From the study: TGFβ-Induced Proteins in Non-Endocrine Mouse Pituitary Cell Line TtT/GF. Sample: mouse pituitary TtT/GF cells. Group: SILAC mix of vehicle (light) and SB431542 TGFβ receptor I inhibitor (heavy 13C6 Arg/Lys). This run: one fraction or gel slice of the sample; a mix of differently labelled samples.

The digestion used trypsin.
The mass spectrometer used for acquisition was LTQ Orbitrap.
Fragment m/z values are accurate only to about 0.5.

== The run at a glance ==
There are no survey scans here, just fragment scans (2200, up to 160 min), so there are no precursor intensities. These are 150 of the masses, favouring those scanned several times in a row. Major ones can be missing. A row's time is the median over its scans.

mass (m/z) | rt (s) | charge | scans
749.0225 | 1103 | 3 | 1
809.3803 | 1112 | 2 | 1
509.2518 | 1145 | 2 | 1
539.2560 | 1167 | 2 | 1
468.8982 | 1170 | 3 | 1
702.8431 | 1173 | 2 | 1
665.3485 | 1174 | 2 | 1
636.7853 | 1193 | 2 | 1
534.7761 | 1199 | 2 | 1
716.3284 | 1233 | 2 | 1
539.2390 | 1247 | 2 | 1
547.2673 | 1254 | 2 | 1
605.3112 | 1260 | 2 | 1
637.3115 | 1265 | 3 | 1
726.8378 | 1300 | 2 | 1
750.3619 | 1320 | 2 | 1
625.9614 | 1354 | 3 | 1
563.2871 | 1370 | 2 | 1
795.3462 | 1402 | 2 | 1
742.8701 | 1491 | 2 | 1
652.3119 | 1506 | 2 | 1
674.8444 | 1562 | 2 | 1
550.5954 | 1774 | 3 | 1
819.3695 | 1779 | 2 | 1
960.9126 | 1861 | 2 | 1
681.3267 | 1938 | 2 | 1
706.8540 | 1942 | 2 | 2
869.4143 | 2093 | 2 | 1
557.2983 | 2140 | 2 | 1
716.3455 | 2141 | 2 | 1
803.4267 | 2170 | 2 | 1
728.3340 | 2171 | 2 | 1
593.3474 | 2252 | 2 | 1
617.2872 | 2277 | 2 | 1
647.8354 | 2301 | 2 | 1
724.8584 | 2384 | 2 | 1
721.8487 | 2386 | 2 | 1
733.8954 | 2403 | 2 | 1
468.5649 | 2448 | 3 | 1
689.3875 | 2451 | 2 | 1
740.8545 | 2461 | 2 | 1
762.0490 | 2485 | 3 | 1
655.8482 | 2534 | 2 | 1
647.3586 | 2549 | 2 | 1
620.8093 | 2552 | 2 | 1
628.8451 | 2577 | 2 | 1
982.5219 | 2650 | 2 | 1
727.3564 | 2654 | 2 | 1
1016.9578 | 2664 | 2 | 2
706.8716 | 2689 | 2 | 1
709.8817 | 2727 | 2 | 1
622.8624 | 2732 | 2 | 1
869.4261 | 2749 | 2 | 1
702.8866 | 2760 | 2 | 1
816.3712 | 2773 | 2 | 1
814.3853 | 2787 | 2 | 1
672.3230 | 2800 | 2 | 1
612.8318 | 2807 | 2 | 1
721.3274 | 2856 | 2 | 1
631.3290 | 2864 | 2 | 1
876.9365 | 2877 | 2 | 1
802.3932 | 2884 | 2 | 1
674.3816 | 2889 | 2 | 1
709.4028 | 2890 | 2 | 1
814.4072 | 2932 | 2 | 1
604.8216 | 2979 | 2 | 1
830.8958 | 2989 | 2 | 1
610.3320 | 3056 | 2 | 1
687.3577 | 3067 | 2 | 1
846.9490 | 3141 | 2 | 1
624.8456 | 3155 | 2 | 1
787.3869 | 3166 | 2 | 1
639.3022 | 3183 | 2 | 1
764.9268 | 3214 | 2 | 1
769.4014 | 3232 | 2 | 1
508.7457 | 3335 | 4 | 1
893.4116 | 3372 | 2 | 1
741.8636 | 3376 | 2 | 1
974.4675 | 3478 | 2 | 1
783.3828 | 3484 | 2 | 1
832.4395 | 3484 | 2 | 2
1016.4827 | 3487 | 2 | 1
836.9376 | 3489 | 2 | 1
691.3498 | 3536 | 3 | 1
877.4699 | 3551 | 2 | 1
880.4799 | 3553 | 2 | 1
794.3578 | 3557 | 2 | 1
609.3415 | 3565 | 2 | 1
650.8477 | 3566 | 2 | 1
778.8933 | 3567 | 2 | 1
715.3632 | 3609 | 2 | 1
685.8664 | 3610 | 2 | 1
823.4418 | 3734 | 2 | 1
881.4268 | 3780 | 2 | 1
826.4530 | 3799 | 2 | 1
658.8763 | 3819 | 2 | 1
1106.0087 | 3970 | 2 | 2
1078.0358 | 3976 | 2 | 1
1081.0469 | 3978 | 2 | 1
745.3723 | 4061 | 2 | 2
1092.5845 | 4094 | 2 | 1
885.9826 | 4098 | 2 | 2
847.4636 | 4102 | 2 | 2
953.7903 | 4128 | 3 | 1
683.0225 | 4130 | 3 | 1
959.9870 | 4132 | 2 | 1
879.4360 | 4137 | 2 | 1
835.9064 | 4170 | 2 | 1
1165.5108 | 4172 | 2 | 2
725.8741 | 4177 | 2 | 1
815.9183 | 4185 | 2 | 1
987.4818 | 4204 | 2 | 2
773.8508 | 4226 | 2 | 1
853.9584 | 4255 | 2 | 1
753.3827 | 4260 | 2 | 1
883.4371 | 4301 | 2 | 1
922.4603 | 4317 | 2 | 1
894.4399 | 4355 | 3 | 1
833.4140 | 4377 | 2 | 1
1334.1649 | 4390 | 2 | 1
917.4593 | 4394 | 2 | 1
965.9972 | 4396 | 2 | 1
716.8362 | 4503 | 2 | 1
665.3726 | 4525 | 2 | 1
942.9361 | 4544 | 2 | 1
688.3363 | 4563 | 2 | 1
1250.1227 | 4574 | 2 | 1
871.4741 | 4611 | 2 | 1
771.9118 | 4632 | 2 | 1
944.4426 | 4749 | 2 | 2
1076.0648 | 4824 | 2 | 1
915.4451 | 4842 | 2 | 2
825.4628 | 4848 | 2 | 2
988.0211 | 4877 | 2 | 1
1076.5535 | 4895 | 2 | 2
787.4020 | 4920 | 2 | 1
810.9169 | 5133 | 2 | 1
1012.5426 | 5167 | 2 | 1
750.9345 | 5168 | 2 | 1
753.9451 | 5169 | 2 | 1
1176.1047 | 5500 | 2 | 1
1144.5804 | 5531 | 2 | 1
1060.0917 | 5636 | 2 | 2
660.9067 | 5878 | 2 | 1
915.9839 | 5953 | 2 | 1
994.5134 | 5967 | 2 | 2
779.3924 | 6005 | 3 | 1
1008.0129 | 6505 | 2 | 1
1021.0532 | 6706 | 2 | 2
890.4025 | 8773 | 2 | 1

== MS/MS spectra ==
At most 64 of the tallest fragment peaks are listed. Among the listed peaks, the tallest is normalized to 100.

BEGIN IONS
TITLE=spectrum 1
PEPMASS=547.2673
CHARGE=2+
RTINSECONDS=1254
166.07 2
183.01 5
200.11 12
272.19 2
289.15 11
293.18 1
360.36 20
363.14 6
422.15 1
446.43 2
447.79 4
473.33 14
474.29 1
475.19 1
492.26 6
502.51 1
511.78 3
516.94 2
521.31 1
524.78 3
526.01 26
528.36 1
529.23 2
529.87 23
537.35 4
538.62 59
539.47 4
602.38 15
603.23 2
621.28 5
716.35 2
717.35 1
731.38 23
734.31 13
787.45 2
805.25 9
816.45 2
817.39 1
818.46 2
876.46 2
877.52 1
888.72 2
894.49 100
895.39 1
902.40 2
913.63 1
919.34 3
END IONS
Putative peptide: AQYEEIANR
P(correct): 99%
Lower-ranked matches: n/a
Source protein: Keratin, type II cytoskeletal 5 (KRT5, P13647, Homo sapiens) (or a close relative), a common contaminant
Peak labels: 183.01 -> b2-NH3 | 200.11 -> b2 | 289.15 -> y2 | 360.36 -> y3 | 363.14 -> b3 | 447.79 -> y7^2 | 473.33 -> y4 | 492.26 -> b4 | 511.78 -> y8^2 | 538.62 -> precursor-H2O^2 | 602.38 -> y5 | 621.28 -> b5 | 731.38 -> y6 | 734.31 -> b6 | 805.25 -> b7 | 894.49 -> y7 | 895.39 -> y7 iso1 | 919.34 -> b8

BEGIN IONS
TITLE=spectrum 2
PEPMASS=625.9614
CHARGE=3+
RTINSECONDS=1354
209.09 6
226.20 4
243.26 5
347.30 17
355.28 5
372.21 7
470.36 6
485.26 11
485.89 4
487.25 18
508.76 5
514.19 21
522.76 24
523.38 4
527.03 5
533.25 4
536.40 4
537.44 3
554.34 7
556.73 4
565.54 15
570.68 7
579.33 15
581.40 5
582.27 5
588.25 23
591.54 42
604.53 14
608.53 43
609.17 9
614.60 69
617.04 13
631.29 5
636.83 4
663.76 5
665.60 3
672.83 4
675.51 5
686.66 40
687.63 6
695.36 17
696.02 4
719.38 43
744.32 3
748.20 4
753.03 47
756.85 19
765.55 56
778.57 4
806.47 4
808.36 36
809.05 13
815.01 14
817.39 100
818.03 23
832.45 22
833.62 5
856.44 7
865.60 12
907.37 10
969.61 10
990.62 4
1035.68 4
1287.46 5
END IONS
Putative peptide: NKEDQYEHLDAADVTK
P(correct): 99%
Lower-ranked matches: n/a
Source protein: Heat shock 70 kDa protein 4 (Hspa4, Q61316)
Peak labels: 226.20 -> b2-NH3 | 243.26 -> b2 | 347.30 -> y3 | 355.28 -> b3-NH3 | 372.21 -> b3 | 485.26 -> y9^2 | 487.25 -> b4 | 514.19 -> b8-NH3^2 or b8-H2O^2 | 522.76 -> b8^2 | 533.25 -> y5 | 579.33 -> b9^2 | 588.25 -> y15^3 | 604.53 -> y6 | 631.29 -> y11^2 | 636.83 -> b10^2 | 695.36 -> y12^2 | 719.38 -> y7 | 753.03 -> y13^2 | 765.55 -> b13^2 | 808.36 -> y14-H2O^2 | 815.01 -> b14^2 | 817.39 -> y14^2 | 832.45 -> y8 | 833.62 -> y8 iso1 | 856.44 -> b15-H2O^2 | 865.60 -> b15^2 | 907.37 -> b7 | 969.61 -> y9

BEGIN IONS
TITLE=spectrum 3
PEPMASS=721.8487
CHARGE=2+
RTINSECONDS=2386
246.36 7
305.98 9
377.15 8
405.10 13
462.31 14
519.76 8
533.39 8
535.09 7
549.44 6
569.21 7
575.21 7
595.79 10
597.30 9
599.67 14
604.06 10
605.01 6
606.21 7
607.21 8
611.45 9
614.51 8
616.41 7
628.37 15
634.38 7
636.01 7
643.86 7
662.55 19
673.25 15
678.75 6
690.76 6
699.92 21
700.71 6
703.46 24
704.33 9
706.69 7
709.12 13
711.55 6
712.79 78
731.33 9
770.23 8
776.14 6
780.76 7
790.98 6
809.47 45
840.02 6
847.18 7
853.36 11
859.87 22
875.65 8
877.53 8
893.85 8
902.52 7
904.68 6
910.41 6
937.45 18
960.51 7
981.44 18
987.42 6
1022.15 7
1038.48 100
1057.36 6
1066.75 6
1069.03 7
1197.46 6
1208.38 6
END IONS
Putative peptide: YAAVTQFEATDAR
P(correct): 99%
Lower-ranked matches: n/a
Source protein: Puromycin-sensitive aminopeptidase (Npepps, Q11011)
Peak labels: 246.36 -> y2 | 305.98 -> b3 | 377.15 -> a4 | 405.10 -> b4 | 462.31 -> y4 | 519.76 -> y9^2 | 533.39 -> y5 | 595.79 -> y11-H2O^2 | 616.41 -> b6-H2O | 634.38 -> b6 | 662.55 -> y6 | 712.79 -> precursor-H2O^2 | 809.47 -> y7 | 910.41 -> b8 | 937.45 -> y8 | 981.44 -> b9 | 1038.48 -> y9 | 1197.46 -> b11

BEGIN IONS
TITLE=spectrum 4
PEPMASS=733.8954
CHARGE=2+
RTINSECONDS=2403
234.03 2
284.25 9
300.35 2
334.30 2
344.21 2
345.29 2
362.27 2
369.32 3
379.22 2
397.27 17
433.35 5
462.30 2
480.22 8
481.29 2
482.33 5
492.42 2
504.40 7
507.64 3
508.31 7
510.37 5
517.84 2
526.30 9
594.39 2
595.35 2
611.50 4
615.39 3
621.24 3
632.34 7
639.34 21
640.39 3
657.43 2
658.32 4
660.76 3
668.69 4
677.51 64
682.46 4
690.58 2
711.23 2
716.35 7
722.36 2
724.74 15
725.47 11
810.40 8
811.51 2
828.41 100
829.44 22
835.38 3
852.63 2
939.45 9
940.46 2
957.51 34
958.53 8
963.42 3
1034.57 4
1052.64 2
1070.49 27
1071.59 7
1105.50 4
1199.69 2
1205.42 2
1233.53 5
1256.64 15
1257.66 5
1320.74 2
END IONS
Putative peptide: LPGELEPVQAAQSK
P(correct): 99%
Lower-ranked matches: n/a
Source protein: Eukaryotic translation initiation factor 3 subunit G (Eif3g, Q9Z1D1)
Peak labels: 234.03 -> y2 | 344.21 -> y3-H2O | 362.27 -> y3 | 369.32 -> a4 | 379.22 -> b4-H2O | 397.27 -> b4 | 433.35 -> y4 | 482.33 -> a5 | 504.40 -> y5 | 510.37 -> b5 | 615.39 -> y6-NH3 | 621.24 -> b6-H2O | 632.34 -> y6 | 639.34 -> b6 | 640.39 -> b6 iso1 | 677.51 -> y13^2 | 724.74 -> precursor-H2O^2 | 810.40 -> y8-H2O | 828.41 -> y8 | 829.44 -> y8 iso1 | 835.38 -> b8 | 939.45 -> y9-H2O | 957.51 -> y9 | 958.53 -> y9 iso1 | 963.42 -> b9 | 1034.57 -> b10 | 1070.49 -> y10 | 1071.59 -> y10 iso1 | 1105.50 -> b11 | 1233.53 -> b12 | 1256.64 -> y12 | 1257.66 -> y12 iso1 | 1320.74 -> b13

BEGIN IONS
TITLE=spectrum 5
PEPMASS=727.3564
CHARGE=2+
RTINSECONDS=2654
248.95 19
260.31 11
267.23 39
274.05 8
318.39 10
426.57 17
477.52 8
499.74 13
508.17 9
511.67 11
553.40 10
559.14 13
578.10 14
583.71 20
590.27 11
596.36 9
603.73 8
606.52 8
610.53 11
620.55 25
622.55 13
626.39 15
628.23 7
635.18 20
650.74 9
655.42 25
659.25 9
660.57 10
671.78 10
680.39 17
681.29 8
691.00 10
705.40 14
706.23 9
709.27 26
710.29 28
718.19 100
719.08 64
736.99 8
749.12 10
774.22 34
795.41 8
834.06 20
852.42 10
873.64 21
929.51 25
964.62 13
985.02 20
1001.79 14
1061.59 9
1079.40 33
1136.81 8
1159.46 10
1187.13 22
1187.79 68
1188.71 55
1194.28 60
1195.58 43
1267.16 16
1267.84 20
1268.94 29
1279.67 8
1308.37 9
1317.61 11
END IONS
Putative peptide: HEWQVNGLDDIK
P(correct): 99%
Lower-ranked matches: n/a
Source protein: Cofilin-2 (Cfl2, P45591)
Peak labels: 248.95 -> b2-H2O | 260.31 -> y2 | 267.23 -> b2 | 660.57 -> y6 | 680.39 -> b5 | 681.29 -> b5 iso1 | 718.19 -> precursor-H2O^2 | 774.22 -> y7 | 873.64 -> y8 | 964.62 -> b8 | 1061.59 -> b9-H2O | 1079.40 -> b9 | 1187.79 -> y10 | 1188.71 -> y10 iso1 | 1194.28 -> b10 | 1279.67 -> a11

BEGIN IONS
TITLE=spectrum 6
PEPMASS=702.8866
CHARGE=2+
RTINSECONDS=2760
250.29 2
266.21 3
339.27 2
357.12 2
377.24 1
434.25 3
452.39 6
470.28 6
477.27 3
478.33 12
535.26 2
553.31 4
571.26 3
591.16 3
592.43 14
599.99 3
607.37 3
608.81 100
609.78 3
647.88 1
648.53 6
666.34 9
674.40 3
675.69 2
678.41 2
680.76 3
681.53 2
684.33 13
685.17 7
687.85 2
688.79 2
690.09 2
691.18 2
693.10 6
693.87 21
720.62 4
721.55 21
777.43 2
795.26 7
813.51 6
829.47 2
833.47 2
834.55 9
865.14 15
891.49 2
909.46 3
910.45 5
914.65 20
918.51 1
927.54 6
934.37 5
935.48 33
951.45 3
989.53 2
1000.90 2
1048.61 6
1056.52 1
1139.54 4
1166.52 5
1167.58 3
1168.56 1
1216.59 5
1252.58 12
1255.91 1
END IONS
Putative peptide: STPAITLENPDIK[+6.0201]
P(correct): 99%
Lower-ranked matches: n/a
Source protein: NADH-cytochrome b5 reductase 3 (Cyb5r3, Q9DCN2)
Peak labels: 266.21 -> y2 | 339.27 -> b4-H2O | 452.39 -> b5-H2O | 470.28 -> b5 | 478.33 -> y4 | 553.31 -> b6-H2O | 571.26 -> b6 | 592.43 -> y5 | 608.81 -> y11^2 | 666.34 -> b7-H2O | 684.33 -> b7 | 685.17 -> b7 iso1 | 693.87 -> precursor-H2O^2 | 721.55 -> y6 | 813.51 -> b8 | 834.55 -> y7 | 909.46 -> b9-H2O | 910.45 -> b9-NH3 | 927.54 -> b9 | 935.48 -> y8 | 1048.61 -> y9 | 1139.54 -> b11 | 1216.59 -> y11 | 1252.58 -> b12

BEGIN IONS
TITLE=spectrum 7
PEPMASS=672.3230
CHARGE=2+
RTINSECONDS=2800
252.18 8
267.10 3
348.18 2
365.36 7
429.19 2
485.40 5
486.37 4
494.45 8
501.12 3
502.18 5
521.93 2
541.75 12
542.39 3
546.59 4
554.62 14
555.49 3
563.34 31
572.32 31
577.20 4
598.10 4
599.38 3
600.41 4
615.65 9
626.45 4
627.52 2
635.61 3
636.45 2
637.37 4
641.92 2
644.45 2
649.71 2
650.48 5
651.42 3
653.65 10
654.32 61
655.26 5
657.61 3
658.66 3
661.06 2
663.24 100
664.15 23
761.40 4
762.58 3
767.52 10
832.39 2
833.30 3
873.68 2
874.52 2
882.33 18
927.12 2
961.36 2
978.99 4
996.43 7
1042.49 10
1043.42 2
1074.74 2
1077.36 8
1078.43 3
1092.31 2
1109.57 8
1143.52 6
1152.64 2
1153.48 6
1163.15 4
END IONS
Putative peptide: LSTC[+57.0215]DLC[+57.0215]EIAR[+6.0201]
P(correct): 99%
Lower-ranked matches: n/a
Source protein: AMP deaminase 3 (Ampd3, O08739)
Peak labels: 252.18 -> y2 | 348.18 -> y3-NH3 | 365.36 -> y3 | 494.45 -> y4 | 563.34 -> y9-H2O^2 | 572.32 -> y9^2 | 577.20 -> b5 | 615.65 -> y10^2 | 637.37 -> y5-NH3 | 654.32 -> y5 | 655.26 -> y5 iso1 | 663.24 -> precursor-H2O^2 | 767.52 -> y6 | 832.39 -> b7-H2O | 882.33 -> y7 | 961.36 -> b8-H2O | 1042.49 -> y8 | 1043.42 -> y8 iso1 | 1143.52 -> y9

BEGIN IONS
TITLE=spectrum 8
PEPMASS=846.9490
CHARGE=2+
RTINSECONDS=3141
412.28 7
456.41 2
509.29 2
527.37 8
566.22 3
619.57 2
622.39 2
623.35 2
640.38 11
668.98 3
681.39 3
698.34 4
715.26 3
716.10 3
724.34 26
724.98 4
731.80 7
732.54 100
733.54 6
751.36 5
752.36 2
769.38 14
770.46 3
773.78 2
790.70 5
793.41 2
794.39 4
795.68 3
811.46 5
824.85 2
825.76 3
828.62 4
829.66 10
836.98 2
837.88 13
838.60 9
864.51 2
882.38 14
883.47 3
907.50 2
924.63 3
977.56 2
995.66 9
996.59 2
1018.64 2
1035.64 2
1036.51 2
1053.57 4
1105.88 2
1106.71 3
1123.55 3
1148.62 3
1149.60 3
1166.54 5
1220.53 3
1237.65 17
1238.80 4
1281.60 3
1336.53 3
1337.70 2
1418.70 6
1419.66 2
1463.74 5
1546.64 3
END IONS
Putative peptide: IDQVNQLLELDHQK
P(correct): 99%
Lower-ranked matches: n/a
Source protein: COP9 signalosome complex subunit 2 (Cops2, P61202)
Peak labels: 412.28 -> y3 | 509.29 -> y4-H2O | 527.37 -> y4 | 640.38 -> y5 | 668.98 -> y11^2 | 681.39 -> b6-NH3 | 698.34 -> b6 | 724.34 -> y12-H2O^2 or y12-NH3^2 | 732.54 -> y12^2 | 751.36 -> y6-H2O | 769.38 -> y6 | 770.46 -> y6 iso1 | 793.41 -> b7-H2O | 794.39 -> b7-NH3 | 811.46 -> b7 | 837.88 -> precursor-H2O^2 | 882.38 -> y7 | 883.47 -> y7 iso1 | 907.50 -> b8-NH3 | 924.63 -> b8 | 977.56 -> y8-H2O | 995.66 -> y8 | 996.59 -> y8 iso1 | 1036.51 -> b9-NH3 | 1053.57 -> b9 | 1123.55 -> y9 | 1148.62 -> b10-H2O | 1149.60 -> b10-NH3 | 1166.54 -> b10 | 1220.53 -> y10-NH3 | 1237.65 -> y10 | 1238.80 -> y10 iso1 | 1281.60 -> b11 | 1418.70 -> b12 | 1419.66 -> b12 iso1 | 1546.64 -> b13

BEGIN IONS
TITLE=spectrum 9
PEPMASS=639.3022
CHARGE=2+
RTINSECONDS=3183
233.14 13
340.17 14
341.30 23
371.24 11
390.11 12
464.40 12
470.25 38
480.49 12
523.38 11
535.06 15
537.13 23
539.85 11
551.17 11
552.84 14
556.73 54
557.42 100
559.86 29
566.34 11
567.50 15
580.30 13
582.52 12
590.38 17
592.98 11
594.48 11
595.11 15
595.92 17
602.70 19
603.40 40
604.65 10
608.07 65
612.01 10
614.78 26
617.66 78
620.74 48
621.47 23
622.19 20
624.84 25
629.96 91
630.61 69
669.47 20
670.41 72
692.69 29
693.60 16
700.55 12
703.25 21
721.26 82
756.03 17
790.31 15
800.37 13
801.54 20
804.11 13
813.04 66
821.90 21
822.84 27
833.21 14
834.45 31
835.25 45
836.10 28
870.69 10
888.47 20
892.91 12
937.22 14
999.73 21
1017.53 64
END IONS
Putative peptide: LFESMLSEC[+57.0215]R[+6.0201]
P(correct): 99%
Lower-ranked matches: n/a
Source protein: Signal recognition particle subunit SRP68 (Srp68, Q8BMA6)
Peak labels: 233.14 -> a2 | 341.30 -> y2 | 390.11 -> b3 | 470.25 -> y3 | 557.42 -> y4 | 590.38 -> b5-H2O | 629.96 -> precursor-H2O^2 | 670.41 -> y5 | 721.26 -> b6 | 801.54 -> y6 | 888.47 -> y7 | 1017.53 -> y8

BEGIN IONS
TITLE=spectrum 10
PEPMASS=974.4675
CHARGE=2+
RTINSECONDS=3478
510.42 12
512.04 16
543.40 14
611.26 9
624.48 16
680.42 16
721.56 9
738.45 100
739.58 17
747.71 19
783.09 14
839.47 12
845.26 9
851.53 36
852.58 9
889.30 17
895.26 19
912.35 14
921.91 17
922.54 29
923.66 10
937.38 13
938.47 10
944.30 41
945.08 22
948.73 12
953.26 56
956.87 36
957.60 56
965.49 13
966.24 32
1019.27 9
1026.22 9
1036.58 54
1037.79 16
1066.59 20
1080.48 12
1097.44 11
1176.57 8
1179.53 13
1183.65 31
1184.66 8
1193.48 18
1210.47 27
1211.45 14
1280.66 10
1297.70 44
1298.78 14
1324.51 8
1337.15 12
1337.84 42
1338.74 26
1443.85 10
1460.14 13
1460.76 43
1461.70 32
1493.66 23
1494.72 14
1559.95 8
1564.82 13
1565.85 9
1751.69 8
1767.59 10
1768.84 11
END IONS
Putative peptide: MQEVYNFNAINNSEIR[+6.0201]
P(correct): 99%
Lower-ranked matches: n/a
Source protein: Leukotriene A-4 hydrolase (Lta4h, P24527)
Peak labels: 510.42 -> y4 | 624.48 -> y5 | 738.45 -> y6 | 739.58 -> y6 iso1 | 851.53 -> y7 | 852.58 -> y7 iso1 | 912.35 -> b7 | 922.54 -> y8 | 923.66 -> y8 iso1 | 965.49 -> precursor-H2O^2 | 1036.58 -> y9 | 1080.48 -> b9-NH3 | 1097.44 -> b9 | 1183.65 -> y10 | 1184.66 -> y10 iso1 | 1193.48 -> b10-NH3 | 1210.47 -> b10 | 1211.45 -> b10 iso1 | 1280.66 -> y11-NH3 | 1297.70 -> y11 | 1298.78 -> y11 iso1 | 1324.51 -> b11 | 1460.76 -> y12 | 1461.70 -> y12 iso1 | 1559.95 -> y13

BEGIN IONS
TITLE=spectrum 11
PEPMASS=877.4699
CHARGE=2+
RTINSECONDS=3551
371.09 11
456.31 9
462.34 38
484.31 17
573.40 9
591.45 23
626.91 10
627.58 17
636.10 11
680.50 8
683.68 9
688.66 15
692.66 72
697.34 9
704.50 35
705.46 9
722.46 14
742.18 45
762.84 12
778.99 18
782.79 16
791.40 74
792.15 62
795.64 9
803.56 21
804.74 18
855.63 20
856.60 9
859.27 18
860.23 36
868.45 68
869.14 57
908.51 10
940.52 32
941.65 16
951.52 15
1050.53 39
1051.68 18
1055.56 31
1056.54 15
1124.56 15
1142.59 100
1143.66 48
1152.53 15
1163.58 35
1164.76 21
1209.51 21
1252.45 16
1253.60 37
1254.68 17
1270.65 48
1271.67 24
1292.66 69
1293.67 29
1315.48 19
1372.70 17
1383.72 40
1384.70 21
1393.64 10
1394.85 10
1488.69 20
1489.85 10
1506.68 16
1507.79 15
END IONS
Putative peptide: GDVVLQSDHVIETLTK
P(correct): 99%
Lower-ranked matches: n/a
Source protein: Unconventional myosin-Ic (Myo1c, Q9WTI7)
Peak labels: 371.09 -> b4 | 456.31 -> a5 | 462.34 -> y4 | 484.31 -> b5 | 573.40 -> y5-H2O or b11-H2O^2 | 591.45 -> y5 | 636.10 -> y11^2 | 692.66 -> y12^2 | 697.34 -> b13^2 | 704.50 -> y6 | 705.46 -> y6 iso1 | 742.18 -> y13^2 | 791.40 -> y14^2 | 803.56 -> y7 | 868.45 -> precursor-H2O^2 | 940.52 -> y8 | 941.65 -> y8 iso1 | 951.52 -> b9 | 1050.53 -> b10 | 1051.68 -> b10 iso1 | 1055.56 -> y9 | 1056.54 -> y9 iso1 | 1124.56 -> y10-H2O | 1142.59 -> y10 | 1143.66 -> y10 iso1 | 1163.58 -> b11 | 1164.76 -> b11 iso1 | 1253.60 -> y11-NH3 | 1254.68 -> y11-NH3 iso1 | 1270.65 -> y11 | 1271.67 -> y11 iso1 | 1292.66 -> b12 | 1293.67 -> b12 iso1 | 1383.72 -> y12 | 1384.70 -> y12 iso1 | 1393.64 -> b13 | 1488.69 -> b14-H2O | 1489.85 -> b14-H2O iso1 | 1506.68 -> b14 | 1507.79 -> b14 iso1

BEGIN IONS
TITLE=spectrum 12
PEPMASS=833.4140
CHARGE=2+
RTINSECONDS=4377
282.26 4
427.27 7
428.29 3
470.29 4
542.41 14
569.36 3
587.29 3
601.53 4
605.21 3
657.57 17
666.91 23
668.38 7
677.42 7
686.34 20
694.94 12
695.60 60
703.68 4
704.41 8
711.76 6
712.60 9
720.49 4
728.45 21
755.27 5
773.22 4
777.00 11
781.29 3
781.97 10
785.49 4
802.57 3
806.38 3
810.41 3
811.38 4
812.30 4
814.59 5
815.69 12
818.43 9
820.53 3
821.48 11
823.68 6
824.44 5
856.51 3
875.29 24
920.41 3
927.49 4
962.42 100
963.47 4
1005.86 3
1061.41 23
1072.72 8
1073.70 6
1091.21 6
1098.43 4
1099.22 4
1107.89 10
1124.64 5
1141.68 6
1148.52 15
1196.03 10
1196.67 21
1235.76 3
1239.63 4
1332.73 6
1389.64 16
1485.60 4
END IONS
Putative peptide: LYGPSSVSFADDFVR[+6.0201]
P(correct): 99%
Lower-ranked matches: n/a
Source protein: Serpin H1 (Serpinh1, P19324)
Peak labels: 427.27 -> y3 | 542.41 -> y4 | 587.29 -> b6-H2O | 605.21 -> b6 | 666.91 -> y12^2 | 686.34 -> b7-H2O | 695.60 -> y13^2 | 704.41 -> b7 | 728.45 -> y6 | 773.22 -> b8-H2O | 777.00 -> y14^2 | 875.29 -> y7 | 920.41 -> b9-H2O | 962.42 -> y8 | 963.47 -> y8 iso1 | 1061.41 -> y9 | 1124.64 -> b11 | 1148.52 -> y10 | 1235.76 -> y11 | 1239.63 -> b12 | 1332.73 -> y12 | 1389.64 -> y13 | 1485.60 -> b14

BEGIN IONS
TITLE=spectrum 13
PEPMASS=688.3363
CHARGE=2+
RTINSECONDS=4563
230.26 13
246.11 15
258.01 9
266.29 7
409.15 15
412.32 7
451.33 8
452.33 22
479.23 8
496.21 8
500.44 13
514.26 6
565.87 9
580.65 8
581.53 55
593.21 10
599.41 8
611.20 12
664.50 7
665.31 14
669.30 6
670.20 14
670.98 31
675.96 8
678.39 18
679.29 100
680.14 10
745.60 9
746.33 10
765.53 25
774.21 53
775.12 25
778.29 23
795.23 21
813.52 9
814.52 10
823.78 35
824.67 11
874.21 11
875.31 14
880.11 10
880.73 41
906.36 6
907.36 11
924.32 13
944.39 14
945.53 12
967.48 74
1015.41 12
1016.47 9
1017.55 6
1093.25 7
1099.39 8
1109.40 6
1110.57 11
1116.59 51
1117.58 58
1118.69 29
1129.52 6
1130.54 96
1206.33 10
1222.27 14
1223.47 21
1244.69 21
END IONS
Putative peptide: MNYSDAIEWLK[+6.0201]
P(correct): 99%
Lower-ranked matches: n/a
Source protein: Asparagine--tRNA ligase, cytoplasmic (Nars1, Q8BP47)
Peak labels: 246.11 -> b2 | 266.29 -> y2 | 409.15 -> b3 | 452.33 -> y3 | 479.23 -> b4-NH3 | 496.21 -> b4 | 565.87 -> y9^2 | 581.53 -> y4 | 593.21 -> b5-H2O | 611.20 -> b5 | 664.50 -> b6-H2O | 665.31 -> b6-NH3 | 679.29 -> precursor-H2O^2 | 765.53 -> y6 | 778.29 -> b7-NH3 | 795.23 -> b7 | 880.73 -> y7 | 906.36 -> b8-H2O | 907.36 -> b8-NH3 | 924.32 -> b8 | 967.48 -> y8 | 1093.25 -> b9-NH3 | 1110.57 -> b9 | 1130.54 -> y9 | 1223.47 -> b10 | 1244.69 -> y10

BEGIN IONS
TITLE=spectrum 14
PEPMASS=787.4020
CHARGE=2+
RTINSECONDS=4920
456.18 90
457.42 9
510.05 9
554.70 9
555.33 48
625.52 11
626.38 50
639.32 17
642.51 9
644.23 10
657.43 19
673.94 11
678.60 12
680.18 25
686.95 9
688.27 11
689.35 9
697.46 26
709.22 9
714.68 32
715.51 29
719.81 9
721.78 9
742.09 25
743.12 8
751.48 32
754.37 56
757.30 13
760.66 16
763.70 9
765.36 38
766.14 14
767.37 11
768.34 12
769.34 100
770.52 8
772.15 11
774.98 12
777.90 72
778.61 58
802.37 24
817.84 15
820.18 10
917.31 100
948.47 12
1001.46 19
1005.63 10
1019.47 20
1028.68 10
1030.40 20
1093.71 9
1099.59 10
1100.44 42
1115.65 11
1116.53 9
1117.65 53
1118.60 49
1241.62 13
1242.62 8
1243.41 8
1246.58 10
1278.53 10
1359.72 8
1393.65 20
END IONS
Putative peptide: LTLESLYQAVC[+57.0215]DR[+6.0201]
P(correct): 99%
Lower-ranked matches: n/a
Source protein: Ubiquitin carboxyl-terminal hydrolase 4 (Usp4, P35123)
Peak labels: 456.18 -> y3 | 555.33 -> y4 | 626.38 -> y5 | 639.32 -> b6-H2O | 657.43 -> b6 | 754.37 -> y6 | 778.61 -> precursor-H2O^2 | 802.37 -> b7-H2O | 917.31 -> y7 | 948.47 -> b8 | 1001.46 -> b9-H2O | 1019.47 -> b9 | 1030.40 -> y8 | 1117.65 -> y9 | 1246.58 -> y10 | 1278.53 -> b11 | 1359.72 -> y11 | 1393.65 -> b12

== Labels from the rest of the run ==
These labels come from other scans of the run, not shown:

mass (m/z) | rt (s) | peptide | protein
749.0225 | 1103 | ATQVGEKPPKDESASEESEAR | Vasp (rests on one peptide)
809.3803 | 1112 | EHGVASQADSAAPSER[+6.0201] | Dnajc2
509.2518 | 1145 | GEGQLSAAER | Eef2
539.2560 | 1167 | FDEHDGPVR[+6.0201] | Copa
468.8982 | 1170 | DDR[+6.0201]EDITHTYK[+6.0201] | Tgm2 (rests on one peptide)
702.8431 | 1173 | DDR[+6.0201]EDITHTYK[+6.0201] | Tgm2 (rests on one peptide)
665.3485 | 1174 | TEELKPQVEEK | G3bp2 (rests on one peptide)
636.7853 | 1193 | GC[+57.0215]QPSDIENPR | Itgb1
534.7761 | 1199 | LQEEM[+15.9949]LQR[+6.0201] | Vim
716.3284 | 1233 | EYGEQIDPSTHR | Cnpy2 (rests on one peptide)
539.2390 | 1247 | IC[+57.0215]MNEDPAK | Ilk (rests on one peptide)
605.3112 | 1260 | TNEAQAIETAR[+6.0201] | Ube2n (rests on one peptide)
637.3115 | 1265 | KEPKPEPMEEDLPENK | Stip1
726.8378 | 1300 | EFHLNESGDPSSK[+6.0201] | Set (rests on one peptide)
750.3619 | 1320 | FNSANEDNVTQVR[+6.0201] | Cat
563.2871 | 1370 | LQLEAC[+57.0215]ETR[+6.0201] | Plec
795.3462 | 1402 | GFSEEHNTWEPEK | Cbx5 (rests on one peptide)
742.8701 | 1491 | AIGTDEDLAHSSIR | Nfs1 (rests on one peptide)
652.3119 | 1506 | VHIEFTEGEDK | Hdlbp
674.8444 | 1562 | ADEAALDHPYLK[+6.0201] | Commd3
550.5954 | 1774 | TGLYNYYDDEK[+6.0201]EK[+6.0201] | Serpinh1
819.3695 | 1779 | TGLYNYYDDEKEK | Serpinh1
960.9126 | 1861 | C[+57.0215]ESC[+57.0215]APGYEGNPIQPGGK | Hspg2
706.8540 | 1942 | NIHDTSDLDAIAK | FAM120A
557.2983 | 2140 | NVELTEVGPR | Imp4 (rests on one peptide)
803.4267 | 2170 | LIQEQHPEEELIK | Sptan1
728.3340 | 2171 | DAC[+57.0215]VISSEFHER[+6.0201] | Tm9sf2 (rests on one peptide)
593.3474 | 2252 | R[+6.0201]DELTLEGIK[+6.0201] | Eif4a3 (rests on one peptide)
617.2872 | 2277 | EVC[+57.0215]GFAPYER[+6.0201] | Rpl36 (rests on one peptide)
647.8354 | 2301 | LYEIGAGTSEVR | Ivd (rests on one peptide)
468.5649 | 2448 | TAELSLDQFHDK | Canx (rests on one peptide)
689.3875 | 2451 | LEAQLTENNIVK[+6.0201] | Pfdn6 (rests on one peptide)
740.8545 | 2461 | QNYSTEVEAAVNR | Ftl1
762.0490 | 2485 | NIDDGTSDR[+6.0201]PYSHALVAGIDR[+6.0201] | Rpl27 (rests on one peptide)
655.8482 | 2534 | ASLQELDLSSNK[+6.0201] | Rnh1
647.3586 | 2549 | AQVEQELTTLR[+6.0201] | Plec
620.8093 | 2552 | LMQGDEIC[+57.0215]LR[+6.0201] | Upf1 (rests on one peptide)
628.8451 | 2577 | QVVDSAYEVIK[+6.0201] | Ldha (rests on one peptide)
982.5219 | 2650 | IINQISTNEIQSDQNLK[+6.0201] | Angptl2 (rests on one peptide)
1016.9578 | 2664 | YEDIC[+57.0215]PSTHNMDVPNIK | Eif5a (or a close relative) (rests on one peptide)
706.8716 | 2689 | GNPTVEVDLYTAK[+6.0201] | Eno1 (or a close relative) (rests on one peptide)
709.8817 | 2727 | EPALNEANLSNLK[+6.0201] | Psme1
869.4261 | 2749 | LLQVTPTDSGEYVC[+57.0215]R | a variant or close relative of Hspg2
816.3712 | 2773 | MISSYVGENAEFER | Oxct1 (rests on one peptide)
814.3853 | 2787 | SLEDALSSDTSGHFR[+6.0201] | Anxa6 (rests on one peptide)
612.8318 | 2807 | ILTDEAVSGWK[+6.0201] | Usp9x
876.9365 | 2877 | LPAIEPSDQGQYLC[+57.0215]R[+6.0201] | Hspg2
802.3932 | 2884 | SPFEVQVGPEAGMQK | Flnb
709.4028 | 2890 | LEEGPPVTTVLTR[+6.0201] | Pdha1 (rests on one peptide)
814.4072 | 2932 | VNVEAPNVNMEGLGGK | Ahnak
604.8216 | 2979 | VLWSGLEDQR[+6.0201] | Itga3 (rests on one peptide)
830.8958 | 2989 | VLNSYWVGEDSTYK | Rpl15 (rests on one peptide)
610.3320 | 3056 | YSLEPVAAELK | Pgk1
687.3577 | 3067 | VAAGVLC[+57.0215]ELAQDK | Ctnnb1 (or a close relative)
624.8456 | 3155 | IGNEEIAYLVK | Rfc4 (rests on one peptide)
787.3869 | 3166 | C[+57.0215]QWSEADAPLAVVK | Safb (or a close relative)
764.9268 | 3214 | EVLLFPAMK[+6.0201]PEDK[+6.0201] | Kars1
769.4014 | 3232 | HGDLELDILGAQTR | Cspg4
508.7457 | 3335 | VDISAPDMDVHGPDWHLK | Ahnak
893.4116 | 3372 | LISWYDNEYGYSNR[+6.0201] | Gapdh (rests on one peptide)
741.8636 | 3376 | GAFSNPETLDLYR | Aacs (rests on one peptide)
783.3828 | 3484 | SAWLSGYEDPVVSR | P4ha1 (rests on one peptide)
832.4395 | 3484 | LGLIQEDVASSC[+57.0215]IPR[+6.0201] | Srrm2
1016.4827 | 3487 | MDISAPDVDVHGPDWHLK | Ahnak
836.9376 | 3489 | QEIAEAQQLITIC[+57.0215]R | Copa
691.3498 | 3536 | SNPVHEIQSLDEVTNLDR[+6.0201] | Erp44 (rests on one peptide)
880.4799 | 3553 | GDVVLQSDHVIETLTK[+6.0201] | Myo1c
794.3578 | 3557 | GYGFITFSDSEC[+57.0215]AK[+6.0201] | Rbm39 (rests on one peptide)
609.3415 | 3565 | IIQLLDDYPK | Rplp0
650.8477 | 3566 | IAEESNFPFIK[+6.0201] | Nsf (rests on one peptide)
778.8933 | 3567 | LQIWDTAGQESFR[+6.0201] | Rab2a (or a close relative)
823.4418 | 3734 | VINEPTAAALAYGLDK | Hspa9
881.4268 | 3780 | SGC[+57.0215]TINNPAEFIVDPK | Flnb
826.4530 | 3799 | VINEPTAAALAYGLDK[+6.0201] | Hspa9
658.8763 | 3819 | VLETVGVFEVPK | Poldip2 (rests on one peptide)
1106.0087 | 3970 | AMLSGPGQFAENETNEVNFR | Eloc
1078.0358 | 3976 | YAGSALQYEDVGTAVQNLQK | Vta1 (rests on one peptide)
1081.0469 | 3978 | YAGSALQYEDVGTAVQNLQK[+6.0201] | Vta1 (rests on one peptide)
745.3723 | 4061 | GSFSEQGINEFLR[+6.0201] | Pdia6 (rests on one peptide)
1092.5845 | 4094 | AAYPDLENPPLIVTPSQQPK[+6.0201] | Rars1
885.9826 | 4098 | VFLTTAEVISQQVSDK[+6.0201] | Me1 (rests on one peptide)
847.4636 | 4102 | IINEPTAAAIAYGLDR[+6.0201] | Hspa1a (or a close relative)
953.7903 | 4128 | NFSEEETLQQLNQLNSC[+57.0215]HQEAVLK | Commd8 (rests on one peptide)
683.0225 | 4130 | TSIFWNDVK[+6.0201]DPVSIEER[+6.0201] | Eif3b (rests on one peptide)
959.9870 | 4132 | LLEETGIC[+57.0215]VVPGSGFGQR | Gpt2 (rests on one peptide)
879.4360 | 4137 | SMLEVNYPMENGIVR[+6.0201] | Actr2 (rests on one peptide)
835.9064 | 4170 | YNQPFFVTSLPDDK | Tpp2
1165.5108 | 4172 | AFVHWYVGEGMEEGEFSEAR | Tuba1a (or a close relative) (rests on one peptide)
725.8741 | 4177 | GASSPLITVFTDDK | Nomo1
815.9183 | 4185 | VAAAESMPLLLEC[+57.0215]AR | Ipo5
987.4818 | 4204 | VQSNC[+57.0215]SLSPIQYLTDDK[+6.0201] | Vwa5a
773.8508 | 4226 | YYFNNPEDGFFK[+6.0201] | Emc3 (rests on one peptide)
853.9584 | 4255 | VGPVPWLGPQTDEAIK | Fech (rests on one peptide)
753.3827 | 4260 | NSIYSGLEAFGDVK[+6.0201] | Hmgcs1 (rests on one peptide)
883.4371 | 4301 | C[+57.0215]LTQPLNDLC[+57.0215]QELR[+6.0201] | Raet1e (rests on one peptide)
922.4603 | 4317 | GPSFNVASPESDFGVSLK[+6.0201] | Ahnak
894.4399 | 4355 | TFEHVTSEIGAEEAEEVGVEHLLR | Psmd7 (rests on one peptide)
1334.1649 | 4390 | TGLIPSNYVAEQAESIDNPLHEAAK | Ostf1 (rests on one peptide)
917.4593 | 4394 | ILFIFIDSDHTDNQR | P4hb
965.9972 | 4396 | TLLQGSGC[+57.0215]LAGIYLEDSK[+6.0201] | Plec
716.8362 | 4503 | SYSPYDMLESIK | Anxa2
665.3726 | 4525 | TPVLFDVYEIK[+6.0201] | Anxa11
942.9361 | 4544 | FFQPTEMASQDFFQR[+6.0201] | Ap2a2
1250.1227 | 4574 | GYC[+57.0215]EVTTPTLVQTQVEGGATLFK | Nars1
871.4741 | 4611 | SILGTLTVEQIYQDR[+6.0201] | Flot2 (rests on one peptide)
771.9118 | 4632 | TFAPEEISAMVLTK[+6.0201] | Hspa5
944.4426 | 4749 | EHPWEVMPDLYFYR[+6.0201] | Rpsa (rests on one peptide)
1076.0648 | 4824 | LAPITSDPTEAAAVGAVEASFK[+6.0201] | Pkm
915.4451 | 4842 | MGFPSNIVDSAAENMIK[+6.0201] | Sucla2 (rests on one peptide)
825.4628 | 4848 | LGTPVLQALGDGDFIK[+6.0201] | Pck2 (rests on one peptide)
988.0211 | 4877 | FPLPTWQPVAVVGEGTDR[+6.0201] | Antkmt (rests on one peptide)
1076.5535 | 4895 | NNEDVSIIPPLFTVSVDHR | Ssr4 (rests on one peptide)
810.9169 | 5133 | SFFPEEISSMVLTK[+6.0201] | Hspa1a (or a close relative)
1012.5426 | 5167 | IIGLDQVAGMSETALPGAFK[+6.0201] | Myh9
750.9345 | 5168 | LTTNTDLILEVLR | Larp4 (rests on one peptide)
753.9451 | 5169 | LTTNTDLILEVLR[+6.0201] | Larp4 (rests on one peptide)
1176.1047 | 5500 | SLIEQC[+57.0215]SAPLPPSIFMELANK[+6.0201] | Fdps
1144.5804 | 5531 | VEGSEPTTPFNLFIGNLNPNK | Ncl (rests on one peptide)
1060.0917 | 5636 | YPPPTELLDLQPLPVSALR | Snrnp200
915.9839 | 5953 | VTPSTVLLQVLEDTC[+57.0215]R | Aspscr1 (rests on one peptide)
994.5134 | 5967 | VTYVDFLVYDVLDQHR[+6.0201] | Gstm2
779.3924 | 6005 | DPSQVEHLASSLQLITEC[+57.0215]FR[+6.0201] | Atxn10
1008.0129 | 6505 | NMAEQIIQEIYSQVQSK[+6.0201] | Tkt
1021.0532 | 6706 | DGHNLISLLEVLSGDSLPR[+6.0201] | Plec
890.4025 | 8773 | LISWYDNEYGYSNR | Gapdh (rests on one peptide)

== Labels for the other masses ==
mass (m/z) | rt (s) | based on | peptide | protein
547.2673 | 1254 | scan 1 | AQYEEIANR | KRT5 of Homo sapiens (or a close relative), a contaminant
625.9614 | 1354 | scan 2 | NKEDQYEHLDAADVTK | Hspa4
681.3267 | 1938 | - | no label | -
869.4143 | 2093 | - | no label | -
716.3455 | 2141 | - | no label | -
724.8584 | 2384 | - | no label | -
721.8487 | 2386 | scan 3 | YAAVTQFEATDAR | Npepps
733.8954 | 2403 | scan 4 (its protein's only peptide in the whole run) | LPGELEPVQAAQSK | Eif3g (rests on one peptide)
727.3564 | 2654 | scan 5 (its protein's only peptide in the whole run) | HEWQVNGLDDIK | Cfl2 (rests on one peptide)
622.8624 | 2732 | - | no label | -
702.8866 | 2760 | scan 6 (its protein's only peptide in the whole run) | STPAITLENPDIK[+6.0201] | Cyb5r3 (rests on one peptide)
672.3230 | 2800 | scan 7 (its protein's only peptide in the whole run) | LSTC[+57.0215]DLC[+57.0215]EIAR[+6.0201] | Ampd3 (rests on one peptide)
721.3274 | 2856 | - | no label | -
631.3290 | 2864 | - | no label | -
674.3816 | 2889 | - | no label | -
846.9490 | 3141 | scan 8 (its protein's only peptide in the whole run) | IDQVNQLLELDHQK | Cops2 (rests on one peptide)
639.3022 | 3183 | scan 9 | LFESMLSEC[+57.0215]R[+6.0201] | Srp68
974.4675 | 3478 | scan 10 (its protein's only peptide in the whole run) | MQEVYNFNAINNSEIR[+6.0201] | Lta4h (rests on one peptide)
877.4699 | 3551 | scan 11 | GDVVLQSDHVIETLTK | Myo1c
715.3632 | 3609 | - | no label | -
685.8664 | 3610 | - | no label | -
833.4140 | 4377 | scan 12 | LYGPSSVSFADDFVR[+6.0201] | Serpinh1
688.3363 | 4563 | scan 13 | MNYSDAIEWLK[+6.0201] | Nars1
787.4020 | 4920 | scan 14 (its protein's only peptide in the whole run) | LTLESLYQAVC[+57.0215]DR[+6.0201] | Usp4 (rests on one peptide)
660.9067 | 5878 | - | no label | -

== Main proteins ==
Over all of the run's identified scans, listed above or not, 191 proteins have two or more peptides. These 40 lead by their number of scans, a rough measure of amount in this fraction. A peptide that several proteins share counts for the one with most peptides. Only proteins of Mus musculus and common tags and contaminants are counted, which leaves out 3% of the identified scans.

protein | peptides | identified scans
Vimentin (Vim, P20152) | 7 | 105
Pyruvate kinase PKM (Pkm, P52480) | 5 | 54
Endoplasmic reticulum chaperone BiP (Hspa5, P20029) | 3 | 41
Fructose-bisphosphate aldolase A (Aldoa, P05064) | 3 | 37
Heat shock cognate 71 kDa protein (Hspa8, P63017) | 3 | 32
Chloride intracellular channel protein 1 (Clic1, Q9Z1Q5) | 2 | 28
Myosin-9 (Myh9, Q8VDD5) | 8 | 24
Plectin (Plec, Q9QXS1) | 12 | 20
AHNAK nucleoprotein (Ahnak, E9Q616) | 8 | 16
Annexin A2 (Anxa2, P07356) | 3 | 16
Serpin H1 (Serpinh1, P19324) | 3 | 14
Spectrin beta chain, non-erythrocytic 1 (Sptbn1, Q62261) | 8 | 13
Filamin-B (Flnb, Q80X90) | 6 | 13
Spectrin alpha chain, non-erythrocytic 1 (Sptan1, P16546) | 7 | 12
Basement membrane-specific heparan sulfate proteoglycan core protein (Hspg2, Q05793) | 7 | 11
Actin, cytoplasmic 2 (Actg1, P63260) (or a close relative) | 3 | 11
Fibulin-2 (Fbln2, P37889) | 7 | 10
Ras GTPase-activating-like protein IQGAP1 (Iqgap1, Q9JKF1) | 5 | 9
Phosphoglycerate kinase 1 (Pgk1, P09411) | 2 | 9
Utrophin (Utrn, E9Q6R7) | 6 | 7
Nestin (Nes, Q6P5H2) | 5 | 7
Coatomer subunit alpha (Copa, Q8CIE6) | 5 | 7
Stress-70 protein, mitochondrial (Hspa9, P38647) | 4 | 7
Programmed cell death 6-interacting protein (Pdcd6ip, Q9WU78) | 4 | 7
Filamin-A (Flna, Q8BTM8) | 4 | 7
Fatty acid synthase (Fasn, P19096) | 4 | 7
Transitional endoplasmic reticulum ATPase (Vcp, Q01853) | 4 | 7
Heat shock protein HSP 90-alpha (Hsp90aa1, P07901) | 2 | 7
26S proteasome non-ATPase regulatory subunit 3 (Psmd3, P14685) | 4 | 6
Talin-1 (Tln1, P26039) | 4 | 6
Importin subunit beta-1 (Kpnb1, P70168) | 4 | 6
Alpha-actinin-4 (Actn4, P57780) | 4 | 6
Elongation factor 2 (Eef2, P58252) | 3 | 6
Gelsolin (Gsn, P13020) | 3 | 6
Perilipin-3 (Plin3, Q9DBG5) | 3 | 6
Staphylococcal nuclease domain-containing protein 1 (Snd1, Q78PY7) | 3 | 6
Stress-induced-phosphoprotein 1 (Stip1, Q60864) | 3 | 6
Aconitate hydratase, mitochondrial (Aco2, Q99KI0) | 3 | 6
U5 small nuclear ribonucleoprotein 200 kDa helicase (Snrnp200, Q6P4T2) | 3 | 6
Ataxin-10 (Atxn10, P28658) | 2 | 6